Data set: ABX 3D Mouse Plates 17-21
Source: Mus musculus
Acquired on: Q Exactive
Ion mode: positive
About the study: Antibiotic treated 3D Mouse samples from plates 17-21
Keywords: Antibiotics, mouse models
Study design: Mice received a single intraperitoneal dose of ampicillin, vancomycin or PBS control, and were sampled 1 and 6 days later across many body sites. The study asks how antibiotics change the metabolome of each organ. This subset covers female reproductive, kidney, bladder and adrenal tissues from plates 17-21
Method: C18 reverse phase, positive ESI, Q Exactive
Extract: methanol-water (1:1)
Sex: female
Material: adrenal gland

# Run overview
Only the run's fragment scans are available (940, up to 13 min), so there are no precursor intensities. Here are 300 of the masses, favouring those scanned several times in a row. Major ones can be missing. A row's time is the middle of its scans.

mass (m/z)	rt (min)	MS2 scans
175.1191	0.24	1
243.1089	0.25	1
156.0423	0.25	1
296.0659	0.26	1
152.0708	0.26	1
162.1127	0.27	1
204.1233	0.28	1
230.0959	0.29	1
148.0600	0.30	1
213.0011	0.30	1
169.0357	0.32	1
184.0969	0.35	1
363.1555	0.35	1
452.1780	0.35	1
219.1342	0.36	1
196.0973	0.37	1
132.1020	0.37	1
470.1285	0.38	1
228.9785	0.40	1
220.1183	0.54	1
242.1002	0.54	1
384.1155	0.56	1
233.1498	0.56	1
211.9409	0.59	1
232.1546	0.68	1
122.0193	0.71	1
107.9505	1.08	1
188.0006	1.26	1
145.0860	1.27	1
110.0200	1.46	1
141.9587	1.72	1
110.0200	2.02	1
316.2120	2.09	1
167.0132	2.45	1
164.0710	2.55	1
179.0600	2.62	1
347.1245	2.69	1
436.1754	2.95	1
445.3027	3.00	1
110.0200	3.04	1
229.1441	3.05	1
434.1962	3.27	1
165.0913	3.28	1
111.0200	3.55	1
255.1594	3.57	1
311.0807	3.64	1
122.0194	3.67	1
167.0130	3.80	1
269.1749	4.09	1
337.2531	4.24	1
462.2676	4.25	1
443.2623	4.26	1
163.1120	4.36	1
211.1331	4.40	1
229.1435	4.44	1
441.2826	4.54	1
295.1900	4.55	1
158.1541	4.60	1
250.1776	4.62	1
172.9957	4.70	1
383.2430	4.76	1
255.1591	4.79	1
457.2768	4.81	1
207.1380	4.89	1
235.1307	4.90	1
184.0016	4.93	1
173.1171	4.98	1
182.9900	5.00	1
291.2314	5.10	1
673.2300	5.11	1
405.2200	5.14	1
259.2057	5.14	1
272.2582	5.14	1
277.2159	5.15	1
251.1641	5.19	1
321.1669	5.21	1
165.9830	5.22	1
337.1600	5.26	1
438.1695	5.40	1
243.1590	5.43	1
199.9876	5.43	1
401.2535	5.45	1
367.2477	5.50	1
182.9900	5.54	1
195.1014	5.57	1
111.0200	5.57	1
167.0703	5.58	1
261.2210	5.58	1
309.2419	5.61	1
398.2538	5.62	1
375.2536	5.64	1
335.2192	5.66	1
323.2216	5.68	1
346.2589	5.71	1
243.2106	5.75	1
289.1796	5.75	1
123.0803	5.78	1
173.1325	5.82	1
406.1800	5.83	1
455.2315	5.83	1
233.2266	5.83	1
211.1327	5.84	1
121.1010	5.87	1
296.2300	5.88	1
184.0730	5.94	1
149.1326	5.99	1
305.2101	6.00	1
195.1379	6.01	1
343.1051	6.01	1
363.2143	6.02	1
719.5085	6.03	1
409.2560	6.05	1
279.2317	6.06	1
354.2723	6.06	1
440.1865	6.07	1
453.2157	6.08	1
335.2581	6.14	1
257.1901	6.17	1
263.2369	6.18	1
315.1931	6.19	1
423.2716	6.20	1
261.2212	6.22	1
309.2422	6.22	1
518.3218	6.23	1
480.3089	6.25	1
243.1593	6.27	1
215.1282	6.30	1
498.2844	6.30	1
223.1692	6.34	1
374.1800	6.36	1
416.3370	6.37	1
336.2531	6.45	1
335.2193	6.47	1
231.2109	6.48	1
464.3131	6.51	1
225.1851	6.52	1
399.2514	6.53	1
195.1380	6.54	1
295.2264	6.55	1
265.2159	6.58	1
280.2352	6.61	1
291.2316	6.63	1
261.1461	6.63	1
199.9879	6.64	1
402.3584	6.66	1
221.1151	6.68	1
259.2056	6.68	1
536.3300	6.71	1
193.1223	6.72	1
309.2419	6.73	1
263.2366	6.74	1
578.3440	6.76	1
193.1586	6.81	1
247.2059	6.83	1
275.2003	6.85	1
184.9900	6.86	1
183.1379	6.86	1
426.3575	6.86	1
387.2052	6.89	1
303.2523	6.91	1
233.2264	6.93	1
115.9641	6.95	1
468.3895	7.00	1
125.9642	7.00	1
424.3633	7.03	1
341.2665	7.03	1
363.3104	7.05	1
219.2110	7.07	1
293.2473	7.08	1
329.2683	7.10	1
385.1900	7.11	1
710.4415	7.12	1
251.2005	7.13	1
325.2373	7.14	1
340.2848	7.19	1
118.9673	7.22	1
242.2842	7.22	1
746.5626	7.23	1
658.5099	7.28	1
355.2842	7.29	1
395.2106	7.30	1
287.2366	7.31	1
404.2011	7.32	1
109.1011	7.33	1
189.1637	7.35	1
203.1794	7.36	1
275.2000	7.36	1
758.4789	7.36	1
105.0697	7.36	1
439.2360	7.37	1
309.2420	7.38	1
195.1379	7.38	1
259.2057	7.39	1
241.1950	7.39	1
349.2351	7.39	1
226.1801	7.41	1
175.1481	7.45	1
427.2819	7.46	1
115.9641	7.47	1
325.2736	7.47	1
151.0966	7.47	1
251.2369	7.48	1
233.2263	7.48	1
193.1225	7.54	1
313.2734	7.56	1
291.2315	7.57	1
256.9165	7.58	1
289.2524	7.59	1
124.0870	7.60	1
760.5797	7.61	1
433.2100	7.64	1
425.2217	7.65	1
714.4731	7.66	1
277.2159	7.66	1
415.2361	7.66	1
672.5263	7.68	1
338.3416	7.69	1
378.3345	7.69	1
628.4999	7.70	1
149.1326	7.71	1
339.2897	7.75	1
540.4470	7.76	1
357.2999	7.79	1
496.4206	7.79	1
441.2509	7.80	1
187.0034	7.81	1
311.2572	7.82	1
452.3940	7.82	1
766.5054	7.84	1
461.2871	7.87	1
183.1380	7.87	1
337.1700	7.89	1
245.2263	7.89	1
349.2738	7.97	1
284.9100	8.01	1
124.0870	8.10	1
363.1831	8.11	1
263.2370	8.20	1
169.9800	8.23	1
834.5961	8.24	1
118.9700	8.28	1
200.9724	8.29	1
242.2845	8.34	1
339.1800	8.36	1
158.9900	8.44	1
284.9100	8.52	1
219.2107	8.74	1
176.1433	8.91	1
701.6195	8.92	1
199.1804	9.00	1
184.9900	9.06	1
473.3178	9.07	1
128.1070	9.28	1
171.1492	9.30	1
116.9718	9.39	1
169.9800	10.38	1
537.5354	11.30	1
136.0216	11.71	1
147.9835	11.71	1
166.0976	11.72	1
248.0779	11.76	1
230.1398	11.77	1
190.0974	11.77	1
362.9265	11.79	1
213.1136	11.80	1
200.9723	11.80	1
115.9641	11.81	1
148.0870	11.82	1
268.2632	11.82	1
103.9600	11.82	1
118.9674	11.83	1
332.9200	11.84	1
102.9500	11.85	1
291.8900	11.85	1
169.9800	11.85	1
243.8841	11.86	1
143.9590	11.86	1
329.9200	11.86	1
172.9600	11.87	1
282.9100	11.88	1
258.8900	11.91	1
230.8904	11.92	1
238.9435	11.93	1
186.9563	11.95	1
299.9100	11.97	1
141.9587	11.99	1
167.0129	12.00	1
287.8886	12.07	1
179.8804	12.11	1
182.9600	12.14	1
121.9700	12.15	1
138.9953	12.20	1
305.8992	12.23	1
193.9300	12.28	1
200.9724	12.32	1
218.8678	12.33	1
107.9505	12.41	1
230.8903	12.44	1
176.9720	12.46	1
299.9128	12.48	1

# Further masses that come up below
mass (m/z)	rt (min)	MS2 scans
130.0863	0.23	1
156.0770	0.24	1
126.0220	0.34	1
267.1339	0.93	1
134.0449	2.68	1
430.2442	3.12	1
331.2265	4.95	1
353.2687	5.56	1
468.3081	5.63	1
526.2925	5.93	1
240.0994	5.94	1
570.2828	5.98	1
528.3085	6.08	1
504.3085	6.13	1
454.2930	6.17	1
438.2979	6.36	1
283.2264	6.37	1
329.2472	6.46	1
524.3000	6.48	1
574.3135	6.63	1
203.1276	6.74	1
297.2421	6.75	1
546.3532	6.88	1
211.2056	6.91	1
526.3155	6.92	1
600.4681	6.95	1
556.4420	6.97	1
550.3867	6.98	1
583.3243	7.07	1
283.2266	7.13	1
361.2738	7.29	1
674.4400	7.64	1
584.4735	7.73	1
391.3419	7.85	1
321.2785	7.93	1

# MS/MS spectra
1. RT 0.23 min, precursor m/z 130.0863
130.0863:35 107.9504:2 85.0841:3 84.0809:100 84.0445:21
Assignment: [M+H]+ of C6H11NO2; best candidate, uncertain: Pipecolic acid, O=C(O)C1CCCCN1. Likely class: Carboxylic acids and derivatives.
Ranked candidates for C6H11NO2 [M+H]+: 69% Pipecolic acid, O=C(O)C1CCCCN1; 31% not listed
Fragment ions: 84.0445 C4H6NO+ (loss of C2H6O); 84.0809 C5H10N+ (loss of CH2O2); 130.0863 C6H12NO2+ precursor

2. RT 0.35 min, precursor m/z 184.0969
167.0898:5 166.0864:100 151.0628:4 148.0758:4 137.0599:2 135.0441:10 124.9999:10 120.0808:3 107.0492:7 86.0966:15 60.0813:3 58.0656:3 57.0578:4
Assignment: Neutral formula C9H13NO3 ([M+H]+); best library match Epinephrine, SMILES CNCC(O)c1ccc(O)c(O)c1. No standard was run, so an isomer is possible.
Fragment ions: 58.0656 C3H8N+ (loss of C6H6O3); 107.0492 C7H7O+ (loss of C2H7NO2); 120.0808 C8H10N+ (loss of CH2O2 + H2O); 135.0441 C8H7O2+; 137.0599 C8H9O2+ (loss of CH5NO); 148.0758 C9H10NO+ (loss of 2 H2O); 166.0864 C9H12NO2+ (loss of H2O)

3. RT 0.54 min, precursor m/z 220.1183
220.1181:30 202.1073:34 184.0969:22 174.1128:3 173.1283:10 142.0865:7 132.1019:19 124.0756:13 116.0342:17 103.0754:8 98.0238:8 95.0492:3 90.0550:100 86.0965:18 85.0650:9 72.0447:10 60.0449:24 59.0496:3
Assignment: Neutral formula C9H17NO5 ([M+H]+); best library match pantothenic acid, SMILES CC(C)(CO)C(O)C(=O)NCCC(=O)O. Isomers are not excluded.
Fragment ions: 59.0496 C3H7O+ (loss of C6H11NO4); 72.0447 C3H6NO+ (loss of C6H12O4); 85.0650 C5H9O+ (loss of C4H9NO4); 86.0965 C5H12N+ (loss of C4H6O5); 90.0550 C3H8NO2+ (loss of C6H10O3); 95.0492 C6H7O+; 98.0238 C4H4NO2+; 103.0754 C5H11O2+ (*C(O)C(C)(C)CO); 116.0342 C4H6NO3+ (*C(=O)NCCC(=O)O); 124.0756 C7H10NO+; 142.0865 C7H12NO2+ (loss of C2H6O3); 174.1128 C8H16NO3+ (loss of CH2O2); 184.0969 C9H14NO3+ (loss of 2 H2O); 202.1073 C9H16NO4+ (loss of H2O); 220.1181 C9H18NO5+ precursor

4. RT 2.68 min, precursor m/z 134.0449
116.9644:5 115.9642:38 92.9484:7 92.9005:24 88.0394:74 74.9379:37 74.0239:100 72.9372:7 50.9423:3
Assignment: Best structure, with high confidence: Aspartic acid, NC(CC(=O)O)C(=O)O (C4H7NO4, [M+H]+). Likely class: Carboxylic acids and derivatives.
Ranked candidates for C4H7NO4 [M+H]+: 92% Aspartic acid, NC(CC(=O)O)C(=O)O; 8% not listed
Fragment ions: 74.0239 C2H4NO2+ (loss of C2H4O2); 88.0394 C3H6NO2+ (loss of CH2O2)

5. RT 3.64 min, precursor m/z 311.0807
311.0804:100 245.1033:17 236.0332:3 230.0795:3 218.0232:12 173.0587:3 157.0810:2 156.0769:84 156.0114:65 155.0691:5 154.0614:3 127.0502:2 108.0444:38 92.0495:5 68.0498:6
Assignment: Sulfadimethoxine, C12H14N4O4S, [M+H]+, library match (level 2). SMILES c1cc(S(=O)(=O)Nc2cc(OC)nc(OC)n2)ccc1N. Class: Benzenoids > Benzene and substituted derivatives.
Fragment ions: 92.0495 C6H6N+ (*c1ccc(N)cc1); 108.0444 C6H6NO+; 127.0502 C5H7N2O2+ (loss of C7H8N2O2S); 154.0614 C6H8N3O2+ (*Nc1cc(OC)nc(OC)n1); 156.0114 C6H6NO2S+ (*S(=O)(=O)c1ccc(N)cc1); 156.0769 C6H10N3O2+ (*Nc1cc(OC)nc(OC)n1); 218.0232 C6H8N3O4S+ (*S(=O)(=O)Nc1cc(OC)nc(OC)n1); 245.1033 C12H13N4O2+ (loss of H2O2S); 311.0804 C12H15N4O4S+ precursor

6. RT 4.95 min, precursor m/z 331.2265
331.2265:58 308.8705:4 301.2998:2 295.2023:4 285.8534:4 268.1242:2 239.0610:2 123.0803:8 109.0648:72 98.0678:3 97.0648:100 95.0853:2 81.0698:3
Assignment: Level 2: 21-hydroxyprogesterone64-85-7 | C21H30O3 | [M+H]+ | CC12CCC(=O)C=C1CCC1C2CCC2(C)C(C(=O)CO)CCC12.
Fragment ions: 81.0698 C6H9+; 95.0853 C7H11+; 97.0648 C6H9O+; 109.0648 C7H9O+; 123.0803 C8H11O+; 331.2265 C21H31O3+ precursor

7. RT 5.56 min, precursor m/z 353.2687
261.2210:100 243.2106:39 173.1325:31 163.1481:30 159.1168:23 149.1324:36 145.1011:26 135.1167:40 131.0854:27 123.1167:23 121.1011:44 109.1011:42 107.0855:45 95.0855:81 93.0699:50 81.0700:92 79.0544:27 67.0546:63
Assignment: A weak lead: MG 18:3, C21H36O4, [M+H]+.
Fragment ions: 67.0546 C5H7+; 79.0544 C6H7+; 81.0700 C6H9+; 93.0699 C7H9+; 95.0855 C7H11+; 107.0855 C8H11+; 109.1011 C8H13+; 121.1011 C9H13+; 123.1167 C9H15+; 131.0854 C10H11+; 135.1167 C10H15+; 145.1011 C11H13+; 149.1324 C11H17+; 159.1168 C12H15+; 163.1481 C12H19+ (loss of C9H18O4); 173.1325 C13H17+; 243.2106 C18H27+; 261.2210 C18H29O+ (loss of C3H8O3)

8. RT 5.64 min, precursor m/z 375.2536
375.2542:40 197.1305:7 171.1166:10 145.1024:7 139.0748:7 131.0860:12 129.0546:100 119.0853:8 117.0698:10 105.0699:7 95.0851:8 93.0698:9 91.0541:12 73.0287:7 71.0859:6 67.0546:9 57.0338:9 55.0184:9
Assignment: A weak lead: MG 20:5;O, C23H36O5, [M+H-H2O]+.
Fragment ions: 55.0184 C3H3O+; 57.0338 C3H5O+; 67.0546 C5H7+; 71.0859 C5H11+; 73.0287 C3H5O2+; 91.0541 C7H7+; 93.0698 C7H9+; 95.0851 C7H11+; 105.0699 C8H9+; 117.0698 C9H9+; 119.0853 C9H11+; 129.0546 C6H9O3+; 131.0860 C10H11+; 139.0748 C8H11O2+; 171.1166 C13H15+; 375.2542 C23H35O4+ precursor

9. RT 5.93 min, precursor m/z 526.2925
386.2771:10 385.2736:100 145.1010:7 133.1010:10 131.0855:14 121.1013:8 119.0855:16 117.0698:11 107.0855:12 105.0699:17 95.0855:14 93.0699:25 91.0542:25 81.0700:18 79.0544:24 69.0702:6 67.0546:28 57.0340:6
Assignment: lysophosphatidylethanolamine; LPE 22:6; C27H44NO7P; [M+H]+.
Fragment ions: 57.0340 C3H5O+; 67.0546 C5H7+; 69.0702 C5H9+; 79.0544 C6H7+; 81.0700 C6H9+; 91.0542 C7H7+; 93.0699 C7H9+; 95.0855 C7H11+; 105.0699 C8H9+; 107.0855 C8H11+; 117.0698 C9H9+; 119.0855 C9H11+; 121.1013 C9H13+; 131.0855 C10H11+; 133.1010 C10H13+; 145.1010 C11H13+; 385.2736 C25H37O3+ (loss of C2H8NO4P)

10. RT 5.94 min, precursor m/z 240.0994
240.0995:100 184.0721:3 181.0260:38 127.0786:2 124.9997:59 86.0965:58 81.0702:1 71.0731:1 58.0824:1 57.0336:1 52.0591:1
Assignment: [M]+ of C8H19NO5P; a weak lead is C[N+](C)(C)CCOP(=O)(O)OCCC=O or something close to it. Likely class: Organic phosphoric acids and derivatives.
Fragment ions: 86.0965 C5H12N+ (loss of C3H7O5P); 124.9997 C2H6O4P+ (loss of C6H13NO); 181.0260 C5H10O5P+ (loss of C3H9N); 240.0995 C8H19NO5P+ precursor

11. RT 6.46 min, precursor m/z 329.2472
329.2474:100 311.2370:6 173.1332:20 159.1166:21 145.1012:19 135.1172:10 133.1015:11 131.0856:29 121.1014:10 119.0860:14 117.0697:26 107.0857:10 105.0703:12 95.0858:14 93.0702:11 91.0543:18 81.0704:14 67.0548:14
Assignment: Probably FA 22:5;O, C22H34O3, as [M+H-H2O]+.
Fragment ions: 67.0548 C5H7+; 81.0704 C6H9+; 91.0543 C7H7+; 93.0702 C7H9+; 95.0858 C7H11+; 105.0703 C8H9+; 107.0857 C8H11+; 117.0697 C9H9+; 119.0860 C9H11+; 121.1014 C9H13+; 131.0856 C10H11+ (loss of C12H22O2); 133.1015 C10H13+ (loss of C12H20O2); 135.1172 C10H15+ (loss of C12H18O2); 145.1012 C11H13+ (loss of C11H20O2); 159.1166 C12H15+ (loss of C10H18O2); 173.1332 C13H17+ (loss of C9H16O2); 311.2370 C22H31O+ (loss of H2O); 329.2474 C22H33O2+ precursor

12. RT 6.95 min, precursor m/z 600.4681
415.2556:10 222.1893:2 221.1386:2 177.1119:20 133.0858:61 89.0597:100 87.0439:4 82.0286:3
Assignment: [M+NH4]+ of C30H62O10; probably Polidocanol, CCCCCCCCCCCCOCCOCCOCCOCCOCCOCCOCCOCCOCCO or a near isomer. Likely class: Organooxygen compounds.
Fragment ions: 87.0439 C4H7O2+; 89.0597 C4H9O2+; 133.0858 C6H13O3+; 177.1119 C8H17O4+; 415.2556 C18H39O10+ (loss of C12H27N)

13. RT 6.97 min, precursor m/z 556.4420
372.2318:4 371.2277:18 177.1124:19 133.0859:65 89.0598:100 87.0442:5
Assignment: [M+NH4]+ of C28H58O9; probably Octaethylene glycol monododecyl ether, CCCCCCCCCCCCOCCOCCOCCOCCOCCOCCOCCOCCO or a near isomer. Likely class: Organooxygen compounds.
Fragment ions: 87.0442 C4H7O2+; 89.0598 C4H9O2+; 133.0859 C6H13O3+; 177.1124 C8H17O4+; 371.2277 C16H35O9+ (loss of C12H27N)

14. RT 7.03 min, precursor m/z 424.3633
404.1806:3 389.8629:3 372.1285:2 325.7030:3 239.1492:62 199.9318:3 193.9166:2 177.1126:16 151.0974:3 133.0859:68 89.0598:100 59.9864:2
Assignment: [M+NH4]+ of C22H46O6; probably Laureth-5, CCCCCCCCCCCCOCCOCCOCCOCCOCCO or a near isomer.
Ranked candidates for C22H46O6 [M+NH4]+: 48% Laureth-5, CCCCCCCCCCCCOCCOCCOCCOCCOCCO; 17% CCCCCCCCCCC(C)OCCOCCOCCOCCOCCO; 9% CCCCCCCCCC(CC)OCCOCCOCCOCCOCCO; 4% CCCCCCCC(CCCC)OCCOCCOCCOCCOCCO; 22% not listed
Fragment ions: 239.1492 C10H23O6+ (loss of C12H27N)

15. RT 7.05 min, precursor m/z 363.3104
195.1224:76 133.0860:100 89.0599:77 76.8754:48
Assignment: [M+H]+ of C20H42O5; a weak lead is 3,6,9,12-Tetraoxatetracosan-1-ol, CCCCCCCCCCCCOCCOCCOCCOCCO or something close to it. Likely class: Organooxygen compounds.
Fragment ions: 195.1224 C8H19O5+ (loss of C12H24)

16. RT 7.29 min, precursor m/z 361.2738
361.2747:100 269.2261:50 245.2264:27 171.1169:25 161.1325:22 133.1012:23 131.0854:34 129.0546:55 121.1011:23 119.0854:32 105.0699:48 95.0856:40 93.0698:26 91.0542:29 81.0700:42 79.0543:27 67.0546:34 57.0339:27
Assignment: Probably MG 20:4, C23H38O4, as [M+H-H2O]+.
Fragment ions: 57.0339 C3H5O+; 67.0546 C5H7+; 79.0543 C6H7+; 81.0700 C6H9+; 91.0542 C7H7+; 93.0698 C7H9+; 95.0856 C7H11+; 105.0699 C8H9+; 119.0854 C9H11+; 121.1011 C9H13+; 129.0546 C6H9O3+; 131.0854 C10H11+; 133.1012 C10H13+; 161.1325 C12H17+; 171.1169 C13H15+ (loss of C10H22O3); 245.2264 C18H29+ (loss of C5H8O3); 269.2261 C20H29+ (loss of C3H8O3); 361.2747 C23H37O3+ precursor

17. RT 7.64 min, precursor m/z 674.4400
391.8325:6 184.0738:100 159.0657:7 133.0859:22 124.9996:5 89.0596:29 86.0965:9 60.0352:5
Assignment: A weak lead: PS 29:1, C35H66NO10P, [M+H-H2O]+.
Fragment ions: 86.0965 C5H12N+; 124.9996 C2H6O4P+; 159.0657 C7H11O4+; 184.0738 C5H15NO4P+

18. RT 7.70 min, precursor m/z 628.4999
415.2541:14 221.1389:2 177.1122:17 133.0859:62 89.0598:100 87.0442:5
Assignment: [M+NH4]+ of C32H66O10; a weak lead is CCCCCCCCCCCCCCOCCOCCOCCOCCOCCOCCOCCOCCOCCO or something close to it. Likely class: Organooxygen compounds.
Fragment ions: 87.0442 C4H7O2+; 89.0598 C4H9O2+; 133.0859 C6H13O3+; 177.1122 C8H17O4+; 415.2541 C18H39O10+

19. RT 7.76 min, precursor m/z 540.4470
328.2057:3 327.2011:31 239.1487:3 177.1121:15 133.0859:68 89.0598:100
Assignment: [M+NH4]+ of C28H58O8; a weak lead is CCCCCCCCCCCCCCOCCOCCOCCOCCOCCOCCOCCO or something close to it. Likely class: Organooxygen compounds.
Fragment ions: 327.2011 C14H31O8+

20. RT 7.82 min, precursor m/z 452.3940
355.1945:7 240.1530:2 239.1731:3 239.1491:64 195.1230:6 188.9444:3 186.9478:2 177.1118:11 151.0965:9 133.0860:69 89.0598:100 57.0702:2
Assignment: [M+NH4]+ of C24H50O6; probably CCCCCCCCCCCCCCOCCOCCOCCOCCOCCO or a near isomer. Likely class: Organooxygen compounds.
Fragment ions: 151.0965 C6H15O4+; 195.1230 C8H19O5+; 239.1491 C10H23O6+

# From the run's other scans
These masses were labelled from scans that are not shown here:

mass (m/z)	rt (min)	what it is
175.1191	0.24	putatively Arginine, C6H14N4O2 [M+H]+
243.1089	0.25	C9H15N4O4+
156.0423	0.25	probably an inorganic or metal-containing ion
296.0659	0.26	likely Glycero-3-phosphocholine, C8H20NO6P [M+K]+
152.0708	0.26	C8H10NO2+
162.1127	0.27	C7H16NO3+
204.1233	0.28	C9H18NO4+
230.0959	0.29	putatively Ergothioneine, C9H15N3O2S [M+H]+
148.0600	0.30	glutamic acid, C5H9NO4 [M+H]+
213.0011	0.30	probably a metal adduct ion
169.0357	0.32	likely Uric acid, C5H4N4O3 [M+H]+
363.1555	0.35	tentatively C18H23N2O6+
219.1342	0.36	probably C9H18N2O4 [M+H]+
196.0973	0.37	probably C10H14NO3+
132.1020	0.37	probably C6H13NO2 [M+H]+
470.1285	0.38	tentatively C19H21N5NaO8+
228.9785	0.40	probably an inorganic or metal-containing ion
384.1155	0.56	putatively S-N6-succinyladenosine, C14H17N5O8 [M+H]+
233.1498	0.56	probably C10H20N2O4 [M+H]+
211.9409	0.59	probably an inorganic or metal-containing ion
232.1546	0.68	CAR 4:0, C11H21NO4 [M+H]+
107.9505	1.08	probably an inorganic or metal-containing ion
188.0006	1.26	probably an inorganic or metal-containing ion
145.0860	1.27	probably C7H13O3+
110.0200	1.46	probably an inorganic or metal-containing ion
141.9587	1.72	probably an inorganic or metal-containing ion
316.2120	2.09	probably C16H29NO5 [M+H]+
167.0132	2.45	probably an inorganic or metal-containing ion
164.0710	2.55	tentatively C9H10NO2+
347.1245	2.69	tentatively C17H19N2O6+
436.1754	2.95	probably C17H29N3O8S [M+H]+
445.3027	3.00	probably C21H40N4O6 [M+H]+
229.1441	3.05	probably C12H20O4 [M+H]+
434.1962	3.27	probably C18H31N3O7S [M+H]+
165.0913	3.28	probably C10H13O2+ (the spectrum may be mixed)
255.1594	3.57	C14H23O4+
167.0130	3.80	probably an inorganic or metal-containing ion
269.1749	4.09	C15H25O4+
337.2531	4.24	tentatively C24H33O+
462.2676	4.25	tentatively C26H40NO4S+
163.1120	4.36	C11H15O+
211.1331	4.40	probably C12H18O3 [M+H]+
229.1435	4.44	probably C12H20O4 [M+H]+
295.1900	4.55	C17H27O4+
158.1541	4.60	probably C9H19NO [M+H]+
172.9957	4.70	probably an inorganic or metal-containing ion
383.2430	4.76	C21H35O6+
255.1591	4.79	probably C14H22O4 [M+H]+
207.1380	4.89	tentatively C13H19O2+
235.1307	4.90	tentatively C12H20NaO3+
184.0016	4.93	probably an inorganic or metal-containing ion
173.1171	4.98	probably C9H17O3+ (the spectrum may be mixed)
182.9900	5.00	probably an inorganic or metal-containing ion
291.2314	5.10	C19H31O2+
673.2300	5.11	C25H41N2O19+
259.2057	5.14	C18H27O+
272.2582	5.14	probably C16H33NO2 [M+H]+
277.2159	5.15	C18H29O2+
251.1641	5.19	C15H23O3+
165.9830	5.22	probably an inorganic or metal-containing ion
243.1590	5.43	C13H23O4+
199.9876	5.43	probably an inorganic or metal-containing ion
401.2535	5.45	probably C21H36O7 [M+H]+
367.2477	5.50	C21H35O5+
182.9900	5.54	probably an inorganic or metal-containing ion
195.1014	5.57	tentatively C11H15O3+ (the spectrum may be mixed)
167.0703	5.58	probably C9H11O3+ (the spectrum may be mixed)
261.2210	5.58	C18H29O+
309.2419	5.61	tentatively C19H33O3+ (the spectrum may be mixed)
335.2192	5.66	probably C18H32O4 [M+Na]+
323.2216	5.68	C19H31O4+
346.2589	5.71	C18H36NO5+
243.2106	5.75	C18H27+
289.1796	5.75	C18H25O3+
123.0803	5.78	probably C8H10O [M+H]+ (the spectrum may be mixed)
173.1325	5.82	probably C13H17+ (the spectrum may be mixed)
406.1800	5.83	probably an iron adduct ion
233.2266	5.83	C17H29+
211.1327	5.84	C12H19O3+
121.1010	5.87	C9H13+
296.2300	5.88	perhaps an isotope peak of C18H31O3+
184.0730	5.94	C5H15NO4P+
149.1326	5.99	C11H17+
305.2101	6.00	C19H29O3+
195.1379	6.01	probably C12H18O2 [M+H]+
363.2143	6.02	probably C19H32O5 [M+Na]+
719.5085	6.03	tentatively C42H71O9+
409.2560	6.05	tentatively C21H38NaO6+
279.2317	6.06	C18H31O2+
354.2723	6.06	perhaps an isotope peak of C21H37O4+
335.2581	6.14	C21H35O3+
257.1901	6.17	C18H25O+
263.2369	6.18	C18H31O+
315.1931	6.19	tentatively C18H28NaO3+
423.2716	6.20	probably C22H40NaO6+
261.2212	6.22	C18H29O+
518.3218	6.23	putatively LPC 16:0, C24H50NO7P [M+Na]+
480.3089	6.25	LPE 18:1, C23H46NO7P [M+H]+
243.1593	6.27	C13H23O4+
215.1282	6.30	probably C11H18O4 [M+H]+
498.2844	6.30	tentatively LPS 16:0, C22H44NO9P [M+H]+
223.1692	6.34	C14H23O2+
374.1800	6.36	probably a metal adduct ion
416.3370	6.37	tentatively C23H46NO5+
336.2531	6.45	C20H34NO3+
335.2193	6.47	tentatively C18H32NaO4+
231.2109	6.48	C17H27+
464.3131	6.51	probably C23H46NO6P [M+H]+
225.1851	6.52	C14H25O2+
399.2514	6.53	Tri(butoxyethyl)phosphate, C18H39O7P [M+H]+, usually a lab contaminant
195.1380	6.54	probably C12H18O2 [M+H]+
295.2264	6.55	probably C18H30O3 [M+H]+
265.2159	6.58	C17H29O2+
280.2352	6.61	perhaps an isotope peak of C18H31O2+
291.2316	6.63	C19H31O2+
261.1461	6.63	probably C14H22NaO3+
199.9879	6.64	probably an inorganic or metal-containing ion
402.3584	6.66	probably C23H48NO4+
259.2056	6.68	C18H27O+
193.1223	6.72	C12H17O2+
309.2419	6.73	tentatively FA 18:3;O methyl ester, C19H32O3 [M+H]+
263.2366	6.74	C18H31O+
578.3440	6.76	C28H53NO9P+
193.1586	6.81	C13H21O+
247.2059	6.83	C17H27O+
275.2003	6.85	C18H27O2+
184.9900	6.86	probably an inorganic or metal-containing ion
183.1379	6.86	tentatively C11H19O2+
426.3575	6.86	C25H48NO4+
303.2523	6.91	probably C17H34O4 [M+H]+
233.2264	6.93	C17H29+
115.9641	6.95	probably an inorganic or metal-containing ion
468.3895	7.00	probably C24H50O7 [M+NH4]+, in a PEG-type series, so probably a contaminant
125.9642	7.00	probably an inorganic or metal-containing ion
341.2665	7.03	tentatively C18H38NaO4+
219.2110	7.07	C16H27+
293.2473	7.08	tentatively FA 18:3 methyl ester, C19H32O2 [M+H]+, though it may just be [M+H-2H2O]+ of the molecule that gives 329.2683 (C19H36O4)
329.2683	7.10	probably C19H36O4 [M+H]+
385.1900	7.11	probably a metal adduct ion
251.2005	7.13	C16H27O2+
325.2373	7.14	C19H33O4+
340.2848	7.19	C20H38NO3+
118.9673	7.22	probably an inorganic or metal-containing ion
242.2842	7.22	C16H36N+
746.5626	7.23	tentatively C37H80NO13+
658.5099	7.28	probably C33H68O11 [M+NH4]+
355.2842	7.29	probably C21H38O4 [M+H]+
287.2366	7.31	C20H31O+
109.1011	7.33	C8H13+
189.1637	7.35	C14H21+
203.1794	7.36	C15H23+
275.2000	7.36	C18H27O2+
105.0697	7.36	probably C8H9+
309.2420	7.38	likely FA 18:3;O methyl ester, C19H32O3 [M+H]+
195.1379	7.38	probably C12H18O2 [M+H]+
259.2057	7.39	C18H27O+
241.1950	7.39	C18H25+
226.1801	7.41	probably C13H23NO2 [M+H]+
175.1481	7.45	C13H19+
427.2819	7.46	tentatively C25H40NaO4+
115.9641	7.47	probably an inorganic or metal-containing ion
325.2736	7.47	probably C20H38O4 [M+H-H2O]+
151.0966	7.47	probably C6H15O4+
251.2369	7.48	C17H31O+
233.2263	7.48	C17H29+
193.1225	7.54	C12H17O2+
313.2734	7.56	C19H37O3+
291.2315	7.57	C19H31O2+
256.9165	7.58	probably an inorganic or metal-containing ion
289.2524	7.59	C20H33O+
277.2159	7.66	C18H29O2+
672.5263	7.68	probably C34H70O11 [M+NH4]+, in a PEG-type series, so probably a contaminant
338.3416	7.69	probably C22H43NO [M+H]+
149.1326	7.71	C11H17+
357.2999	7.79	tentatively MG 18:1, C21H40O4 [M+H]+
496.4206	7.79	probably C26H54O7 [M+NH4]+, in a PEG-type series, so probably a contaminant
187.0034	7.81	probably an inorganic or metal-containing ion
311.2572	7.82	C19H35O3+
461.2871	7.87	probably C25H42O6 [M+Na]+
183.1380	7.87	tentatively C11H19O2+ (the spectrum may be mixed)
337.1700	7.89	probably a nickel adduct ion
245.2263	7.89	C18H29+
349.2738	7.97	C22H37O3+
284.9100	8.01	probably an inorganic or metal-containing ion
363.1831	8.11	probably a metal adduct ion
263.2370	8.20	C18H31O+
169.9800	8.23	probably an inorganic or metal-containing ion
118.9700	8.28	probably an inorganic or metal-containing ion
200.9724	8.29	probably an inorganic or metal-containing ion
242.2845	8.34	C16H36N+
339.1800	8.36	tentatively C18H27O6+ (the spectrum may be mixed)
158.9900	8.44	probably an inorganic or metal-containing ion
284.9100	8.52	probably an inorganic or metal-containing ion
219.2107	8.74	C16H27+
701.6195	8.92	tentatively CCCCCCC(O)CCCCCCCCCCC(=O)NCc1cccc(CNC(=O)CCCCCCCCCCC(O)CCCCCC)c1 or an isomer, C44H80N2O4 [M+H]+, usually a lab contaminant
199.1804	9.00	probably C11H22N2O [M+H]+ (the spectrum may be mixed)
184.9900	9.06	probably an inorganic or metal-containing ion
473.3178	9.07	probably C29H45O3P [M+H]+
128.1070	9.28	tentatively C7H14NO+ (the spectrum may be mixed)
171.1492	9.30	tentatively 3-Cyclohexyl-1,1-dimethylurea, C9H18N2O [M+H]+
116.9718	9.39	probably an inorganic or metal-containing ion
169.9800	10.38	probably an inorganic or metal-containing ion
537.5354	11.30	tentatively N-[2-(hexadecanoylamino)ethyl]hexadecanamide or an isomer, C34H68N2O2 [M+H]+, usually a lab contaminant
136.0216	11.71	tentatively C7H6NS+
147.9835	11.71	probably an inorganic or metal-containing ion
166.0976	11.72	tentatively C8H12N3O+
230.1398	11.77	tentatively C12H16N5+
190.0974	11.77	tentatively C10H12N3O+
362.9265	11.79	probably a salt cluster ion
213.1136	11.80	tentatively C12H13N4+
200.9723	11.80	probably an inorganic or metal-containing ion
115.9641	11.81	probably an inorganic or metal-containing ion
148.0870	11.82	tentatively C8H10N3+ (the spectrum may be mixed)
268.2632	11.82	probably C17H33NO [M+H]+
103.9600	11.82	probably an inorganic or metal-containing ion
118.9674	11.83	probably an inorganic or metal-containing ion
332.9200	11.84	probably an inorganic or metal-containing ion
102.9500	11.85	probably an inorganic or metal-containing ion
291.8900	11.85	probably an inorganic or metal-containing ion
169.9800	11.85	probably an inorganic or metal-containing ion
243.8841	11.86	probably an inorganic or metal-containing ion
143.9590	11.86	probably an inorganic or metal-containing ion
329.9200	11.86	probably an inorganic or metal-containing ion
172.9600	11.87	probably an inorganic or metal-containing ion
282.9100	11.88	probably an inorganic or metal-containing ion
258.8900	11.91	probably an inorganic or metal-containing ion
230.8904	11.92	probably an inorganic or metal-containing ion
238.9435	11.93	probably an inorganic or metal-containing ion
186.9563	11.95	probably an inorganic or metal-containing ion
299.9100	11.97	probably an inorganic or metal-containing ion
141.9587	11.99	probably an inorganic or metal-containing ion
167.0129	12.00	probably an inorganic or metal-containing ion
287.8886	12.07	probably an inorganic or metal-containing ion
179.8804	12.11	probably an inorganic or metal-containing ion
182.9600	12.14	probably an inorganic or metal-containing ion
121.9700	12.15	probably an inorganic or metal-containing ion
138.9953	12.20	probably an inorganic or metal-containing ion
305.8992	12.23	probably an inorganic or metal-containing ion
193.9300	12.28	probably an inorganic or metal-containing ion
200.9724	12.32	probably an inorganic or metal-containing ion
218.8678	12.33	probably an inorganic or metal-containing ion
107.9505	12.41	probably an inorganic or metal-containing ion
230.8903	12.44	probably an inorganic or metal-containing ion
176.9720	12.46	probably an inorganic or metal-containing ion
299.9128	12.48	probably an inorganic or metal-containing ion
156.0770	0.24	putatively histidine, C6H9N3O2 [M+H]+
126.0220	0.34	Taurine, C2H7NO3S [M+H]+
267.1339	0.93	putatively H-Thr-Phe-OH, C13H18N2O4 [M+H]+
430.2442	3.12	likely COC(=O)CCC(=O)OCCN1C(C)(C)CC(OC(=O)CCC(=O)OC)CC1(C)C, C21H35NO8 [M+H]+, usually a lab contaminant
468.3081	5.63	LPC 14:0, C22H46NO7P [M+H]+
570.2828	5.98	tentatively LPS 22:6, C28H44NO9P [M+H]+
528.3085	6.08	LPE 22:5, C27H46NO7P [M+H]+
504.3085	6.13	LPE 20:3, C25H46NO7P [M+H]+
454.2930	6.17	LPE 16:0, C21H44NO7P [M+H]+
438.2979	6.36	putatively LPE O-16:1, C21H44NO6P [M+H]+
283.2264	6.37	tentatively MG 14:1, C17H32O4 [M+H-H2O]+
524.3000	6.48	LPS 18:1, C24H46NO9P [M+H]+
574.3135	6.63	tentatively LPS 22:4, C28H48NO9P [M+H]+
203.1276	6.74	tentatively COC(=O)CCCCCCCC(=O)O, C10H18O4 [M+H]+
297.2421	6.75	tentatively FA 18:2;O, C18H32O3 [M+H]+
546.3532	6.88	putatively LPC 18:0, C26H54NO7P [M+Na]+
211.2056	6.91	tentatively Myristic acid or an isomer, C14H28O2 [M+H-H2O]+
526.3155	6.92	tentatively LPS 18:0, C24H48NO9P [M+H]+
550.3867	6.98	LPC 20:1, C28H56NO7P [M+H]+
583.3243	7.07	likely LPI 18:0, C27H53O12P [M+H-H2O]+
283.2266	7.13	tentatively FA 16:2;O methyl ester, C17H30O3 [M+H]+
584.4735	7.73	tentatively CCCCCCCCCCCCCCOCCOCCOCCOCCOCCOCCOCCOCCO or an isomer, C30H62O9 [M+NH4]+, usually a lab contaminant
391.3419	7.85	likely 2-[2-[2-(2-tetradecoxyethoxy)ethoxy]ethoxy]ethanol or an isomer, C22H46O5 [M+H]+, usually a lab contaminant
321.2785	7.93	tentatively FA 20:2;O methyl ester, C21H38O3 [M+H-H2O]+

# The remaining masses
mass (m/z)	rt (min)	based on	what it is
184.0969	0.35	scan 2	putatively Epinephrine, C9H13NO3 [M+H]+
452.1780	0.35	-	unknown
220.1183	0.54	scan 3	putatively pantothenic acid, C9H17NO5 [M+H]+
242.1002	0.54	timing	probably [M+Na]+ of the molecule that gives 220.1183 (putatively pantothenic acid)
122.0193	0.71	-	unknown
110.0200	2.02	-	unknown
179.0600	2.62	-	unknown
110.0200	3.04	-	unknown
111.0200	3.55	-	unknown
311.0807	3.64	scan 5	putatively Sulfadimethoxine, C12H14N4O4S [M+H]+, often an added standard
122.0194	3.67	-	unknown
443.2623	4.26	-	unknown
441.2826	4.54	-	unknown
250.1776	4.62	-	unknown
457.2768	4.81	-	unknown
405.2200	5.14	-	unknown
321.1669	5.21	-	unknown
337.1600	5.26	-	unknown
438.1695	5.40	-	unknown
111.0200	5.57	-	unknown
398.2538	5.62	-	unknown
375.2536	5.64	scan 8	tentatively MG 20:5;O, C23H36O5 [M+H-H2O]+
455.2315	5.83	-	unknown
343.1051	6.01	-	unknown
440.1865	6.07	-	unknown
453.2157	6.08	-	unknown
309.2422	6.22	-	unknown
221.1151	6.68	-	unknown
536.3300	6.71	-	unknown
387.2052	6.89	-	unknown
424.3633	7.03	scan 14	likely Laureth-5 or an isomer, C22H46O6 [M+NH4]+, usually a lab contaminant
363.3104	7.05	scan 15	tentatively 3,6,9,12-Tetraoxatetracosan-1-ol or an isomer, C20H42O5 [M+H]+, usually a lab contaminant
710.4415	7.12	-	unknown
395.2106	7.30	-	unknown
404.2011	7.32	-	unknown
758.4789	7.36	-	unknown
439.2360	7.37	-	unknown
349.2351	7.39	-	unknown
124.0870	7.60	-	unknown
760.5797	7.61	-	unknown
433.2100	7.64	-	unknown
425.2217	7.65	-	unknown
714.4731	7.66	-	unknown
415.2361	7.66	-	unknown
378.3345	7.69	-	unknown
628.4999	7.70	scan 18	tentatively CCCCCCCCCCCCCCOCCOCCOCCOCCOCCOCCOCCOCCOCCO or an isomer, C32H66O10 [M+NH4]+, usually a lab contaminant
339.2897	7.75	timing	probably [M+H-H2O]+ of the molecule that gives 357.2999 (tentatively MG 18:1)
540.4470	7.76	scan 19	tentatively CCCCCCCCCCCCCCOCCOCCOCCOCCOCCOCCOCCO or an isomer, C28H58O8 [M+NH4]+, usually a lab contaminant
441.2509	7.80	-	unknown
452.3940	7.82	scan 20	likely CCCCCCCCCCCCCCOCCOCCOCCOCCOCCO or an isomer, C24H50O6 [M+NH4]+, usually a lab contaminant
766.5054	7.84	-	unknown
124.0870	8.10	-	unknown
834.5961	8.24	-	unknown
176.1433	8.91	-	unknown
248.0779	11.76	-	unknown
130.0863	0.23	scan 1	tentatively Pipecolic acid, C6H11NO2 [M+H]+
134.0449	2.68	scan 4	Aspartic acid, C4H7NO4 [M+H]+
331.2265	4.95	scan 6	putatively 21-hydroxyprogesterone64-85-7, C21H30O3 [M+H]+
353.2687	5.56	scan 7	tentatively MG 18:3, C21H36O4 [M+H]+
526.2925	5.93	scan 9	LPE 22:6, C27H44NO7P [M+H]+
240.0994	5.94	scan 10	tentatively C[N+](C)(C)CCOP(=O)(O)OCCC=O or an isomer, C8H19NO5P [M]+
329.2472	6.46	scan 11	likely FA 22:5;O, C22H34O3 [M+H-H2O]+
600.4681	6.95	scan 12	likely Polidocanol or an isomer, C30H62O10 [M+NH4]+, usually a lab contaminant
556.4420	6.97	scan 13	likely Octaethylene glycol monododecyl ether or an isomer, C28H58O9 [M+NH4]+, usually a lab contaminant
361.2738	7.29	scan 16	likely MG 20:4, C23H38O4 [M+H-H2O]+
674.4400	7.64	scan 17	tentatively PS 29:1, C35H66NO10P [M+H-H2O]+

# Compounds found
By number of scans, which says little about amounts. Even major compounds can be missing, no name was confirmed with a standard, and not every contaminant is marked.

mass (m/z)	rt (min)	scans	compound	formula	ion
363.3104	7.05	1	tentatively 3,6,9,12-Tetraoxatetracosan-1-ol or an isomer, usually a lab contaminant	C20H42O5	[M+H]+
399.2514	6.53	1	Tri(butoxyethyl)phosphate, usually a lab contaminant	C18H39O7P	[M+H]+
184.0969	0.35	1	putatively Epinephrine	C9H13NO3	[M+H]+
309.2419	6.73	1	tentatively FA 18:3;O methyl ester	C19H32O3	[M+H]+
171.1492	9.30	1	tentatively 3-Cyclohexyl-1,1-dimethylurea	C9H18N2O	[M+H]+
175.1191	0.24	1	putatively Arginine	C6H14N4O2	[M+H]+
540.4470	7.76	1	tentatively CCCCCCCCCCCCCCOCCOCCOCCOCCOCCOCCOCCO or an isomer, usually a lab contaminant	C28H58O8	[M+NH4]+
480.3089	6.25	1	LPE 18:1	C23H46NO7P	[M+H]+
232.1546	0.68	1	CAR 4:0	C11H21NO4	[M+H]+
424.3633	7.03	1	likely Laureth-5 or an isomer, usually a lab contaminant	C22H46O6	[M+NH4]+
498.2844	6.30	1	tentatively LPS 16:0	C22H44NO9P	[M+H]+
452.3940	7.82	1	likely CCCCCCCCCCCCCCOCCOCCOCCOCCOCCO or an isomer, usually a lab contaminant	C24H50O6	[M+NH4]+
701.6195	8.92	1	tentatively CCCCCCC(O)CCCCCCCCCCC(=O)NCc1cccc(CNC(=O)CCCCCCCCCCC(O)CCCCCC)c1 or an isomer, usually a lab contaminant	C44H80N2O4	[M+H]+
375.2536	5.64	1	tentatively MG 20:5;O	C23H36O5	[M+H-H2O]+
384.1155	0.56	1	putatively S-N6-succinyladenosine	C14H17N5O8	[M+H]+
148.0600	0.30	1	glutamic acid	C5H9NO4	[M+H]+
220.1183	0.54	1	putatively pantothenic acid	C9H17NO5	[M+H]+
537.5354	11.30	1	tentatively N-[2-(hexadecanoylamino)ethyl]hexadecanamide or an isomer, usually a lab contaminant	C34H68N2O2	[M+H]+
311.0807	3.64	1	putatively Sulfadimethoxine, often an added standard	C12H14N4O4S	[M+H]+
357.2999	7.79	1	tentatively MG 18:1	C21H40O4	[M+H]+
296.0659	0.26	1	likely Glycero-3-phosphocholine	C8H20NO6P	[M+K]+
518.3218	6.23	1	putatively LPC 16:0	C24H50NO7P	[M+Na]+
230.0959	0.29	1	putatively Ergothioneine	C9H15N3O2S	[M+H]+
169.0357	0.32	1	likely Uric acid	C5H4N4O3	[M+H]+
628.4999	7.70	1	tentatively CCCCCCCCCCCCCCOCCOCCOCCOCCOCCOCCOCCOCCOCCO or an isomer, usually a lab contaminant	C32H66O10	[M+NH4]+
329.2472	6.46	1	likely FA 22:5;O	C22H34O3	[M+H-H2O]+
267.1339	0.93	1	putatively H-Thr-Phe-OH	C13H18N2O4	[M+H]+
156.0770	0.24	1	putatively histidine	C6H9N3O2	[M+H]+
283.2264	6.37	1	tentatively MG 14:1	C17H32O4	[M+H-H2O]+
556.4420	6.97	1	likely Octaethylene glycol monododecyl ether or an isomer, usually a lab contaminant	C28H58O9	[M+NH4]+
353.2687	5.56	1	tentatively MG 18:3	C21H36O4	[M+H]+
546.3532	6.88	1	putatively LPC 18:0	C26H54NO7P	[M+Na]+
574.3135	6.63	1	tentatively LPS 22:4	C28H48NO9P	[M+H]+
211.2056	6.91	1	tentatively Myristic acid or an isomer	C14H28O2	[M+H-H2O]+
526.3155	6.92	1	tentatively LPS 18:0	C24H48NO9P	[M+H]+
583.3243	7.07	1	likely LPI 18:0	C27H53O12P	[M+H-H2O]+
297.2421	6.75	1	tentatively FA 18:2;O	C18H32O3	[M+H]+
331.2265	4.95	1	putatively 21-hydroxyprogesterone64-85-7	C21H30O3	[M+H]+
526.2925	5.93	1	LPE 22:6	C27H44NO7P	[M+H]+
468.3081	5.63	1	LPC 14:0	C22H46NO7P	[M+H]+
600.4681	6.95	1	likely Polidocanol or an isomer, usually a lab contaminant	C30H62O10	[M+NH4]+
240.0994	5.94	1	tentatively C[N+](C)(C)CCOP(=O)(O)OCCC=O or an isomer	C8H19NO5P	[M]+
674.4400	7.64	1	tentatively PS 29:1	C35H66NO10P	[M+H-H2O]+
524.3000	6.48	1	LPS 18:1	C24H46NO9P	[M+H]+
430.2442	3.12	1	likely COC(=O)CCC(=O)OCCN1C(C)(C)CC(OC(=O)CCC(=O)OC)CC1(C)C, usually a lab contaminant	C21H35NO8	[M+H]+
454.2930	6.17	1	LPE 16:0	C21H44NO7P	[M+H]+
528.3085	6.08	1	LPE 22:5	C27H46NO7P	[M+H]+
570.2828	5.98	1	tentatively LPS 22:6	C28H44NO9P	[M+H]+
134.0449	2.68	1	Aspartic acid	C4H7NO4	[M+H]+
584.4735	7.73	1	tentatively CCCCCCCCCCCCCCOCCOCCOCCOCCOCCOCCOCCOCCO or an isomer, usually a lab contaminant	C30H62O9	[M+NH4]+
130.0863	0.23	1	tentatively Pipecolic acid	C6H11NO2	[M+H]+
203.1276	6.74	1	tentatively COC(=O)CCCCCCCC(=O)O	C10H18O4	[M+H]+
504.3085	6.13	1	LPE 20:3	C25H46NO7P	[M+H]+
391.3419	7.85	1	likely 2-[2-[2-(2-tetradecoxyethoxy)ethoxy]ethoxy]ethanol or an isomer, usually a lab contaminant	C22H46O5	[M+H]+
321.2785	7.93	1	tentatively FA 20:2;O methyl ester	C21H38O3	[M+H-H2O]+
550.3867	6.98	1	LPC 20:1	C28H56NO7P	[M+H]+
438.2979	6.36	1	putatively LPE O-16:1	C21H44NO6P	[M+H]+
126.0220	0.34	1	Taurine	C2H7NO3S	[M+H]+
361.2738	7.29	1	likely MG 20:4	C23H38O4	[M+H-H2O]+
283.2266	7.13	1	tentatively FA 16:2;O methyl ester	C17H30O3	[M+H]+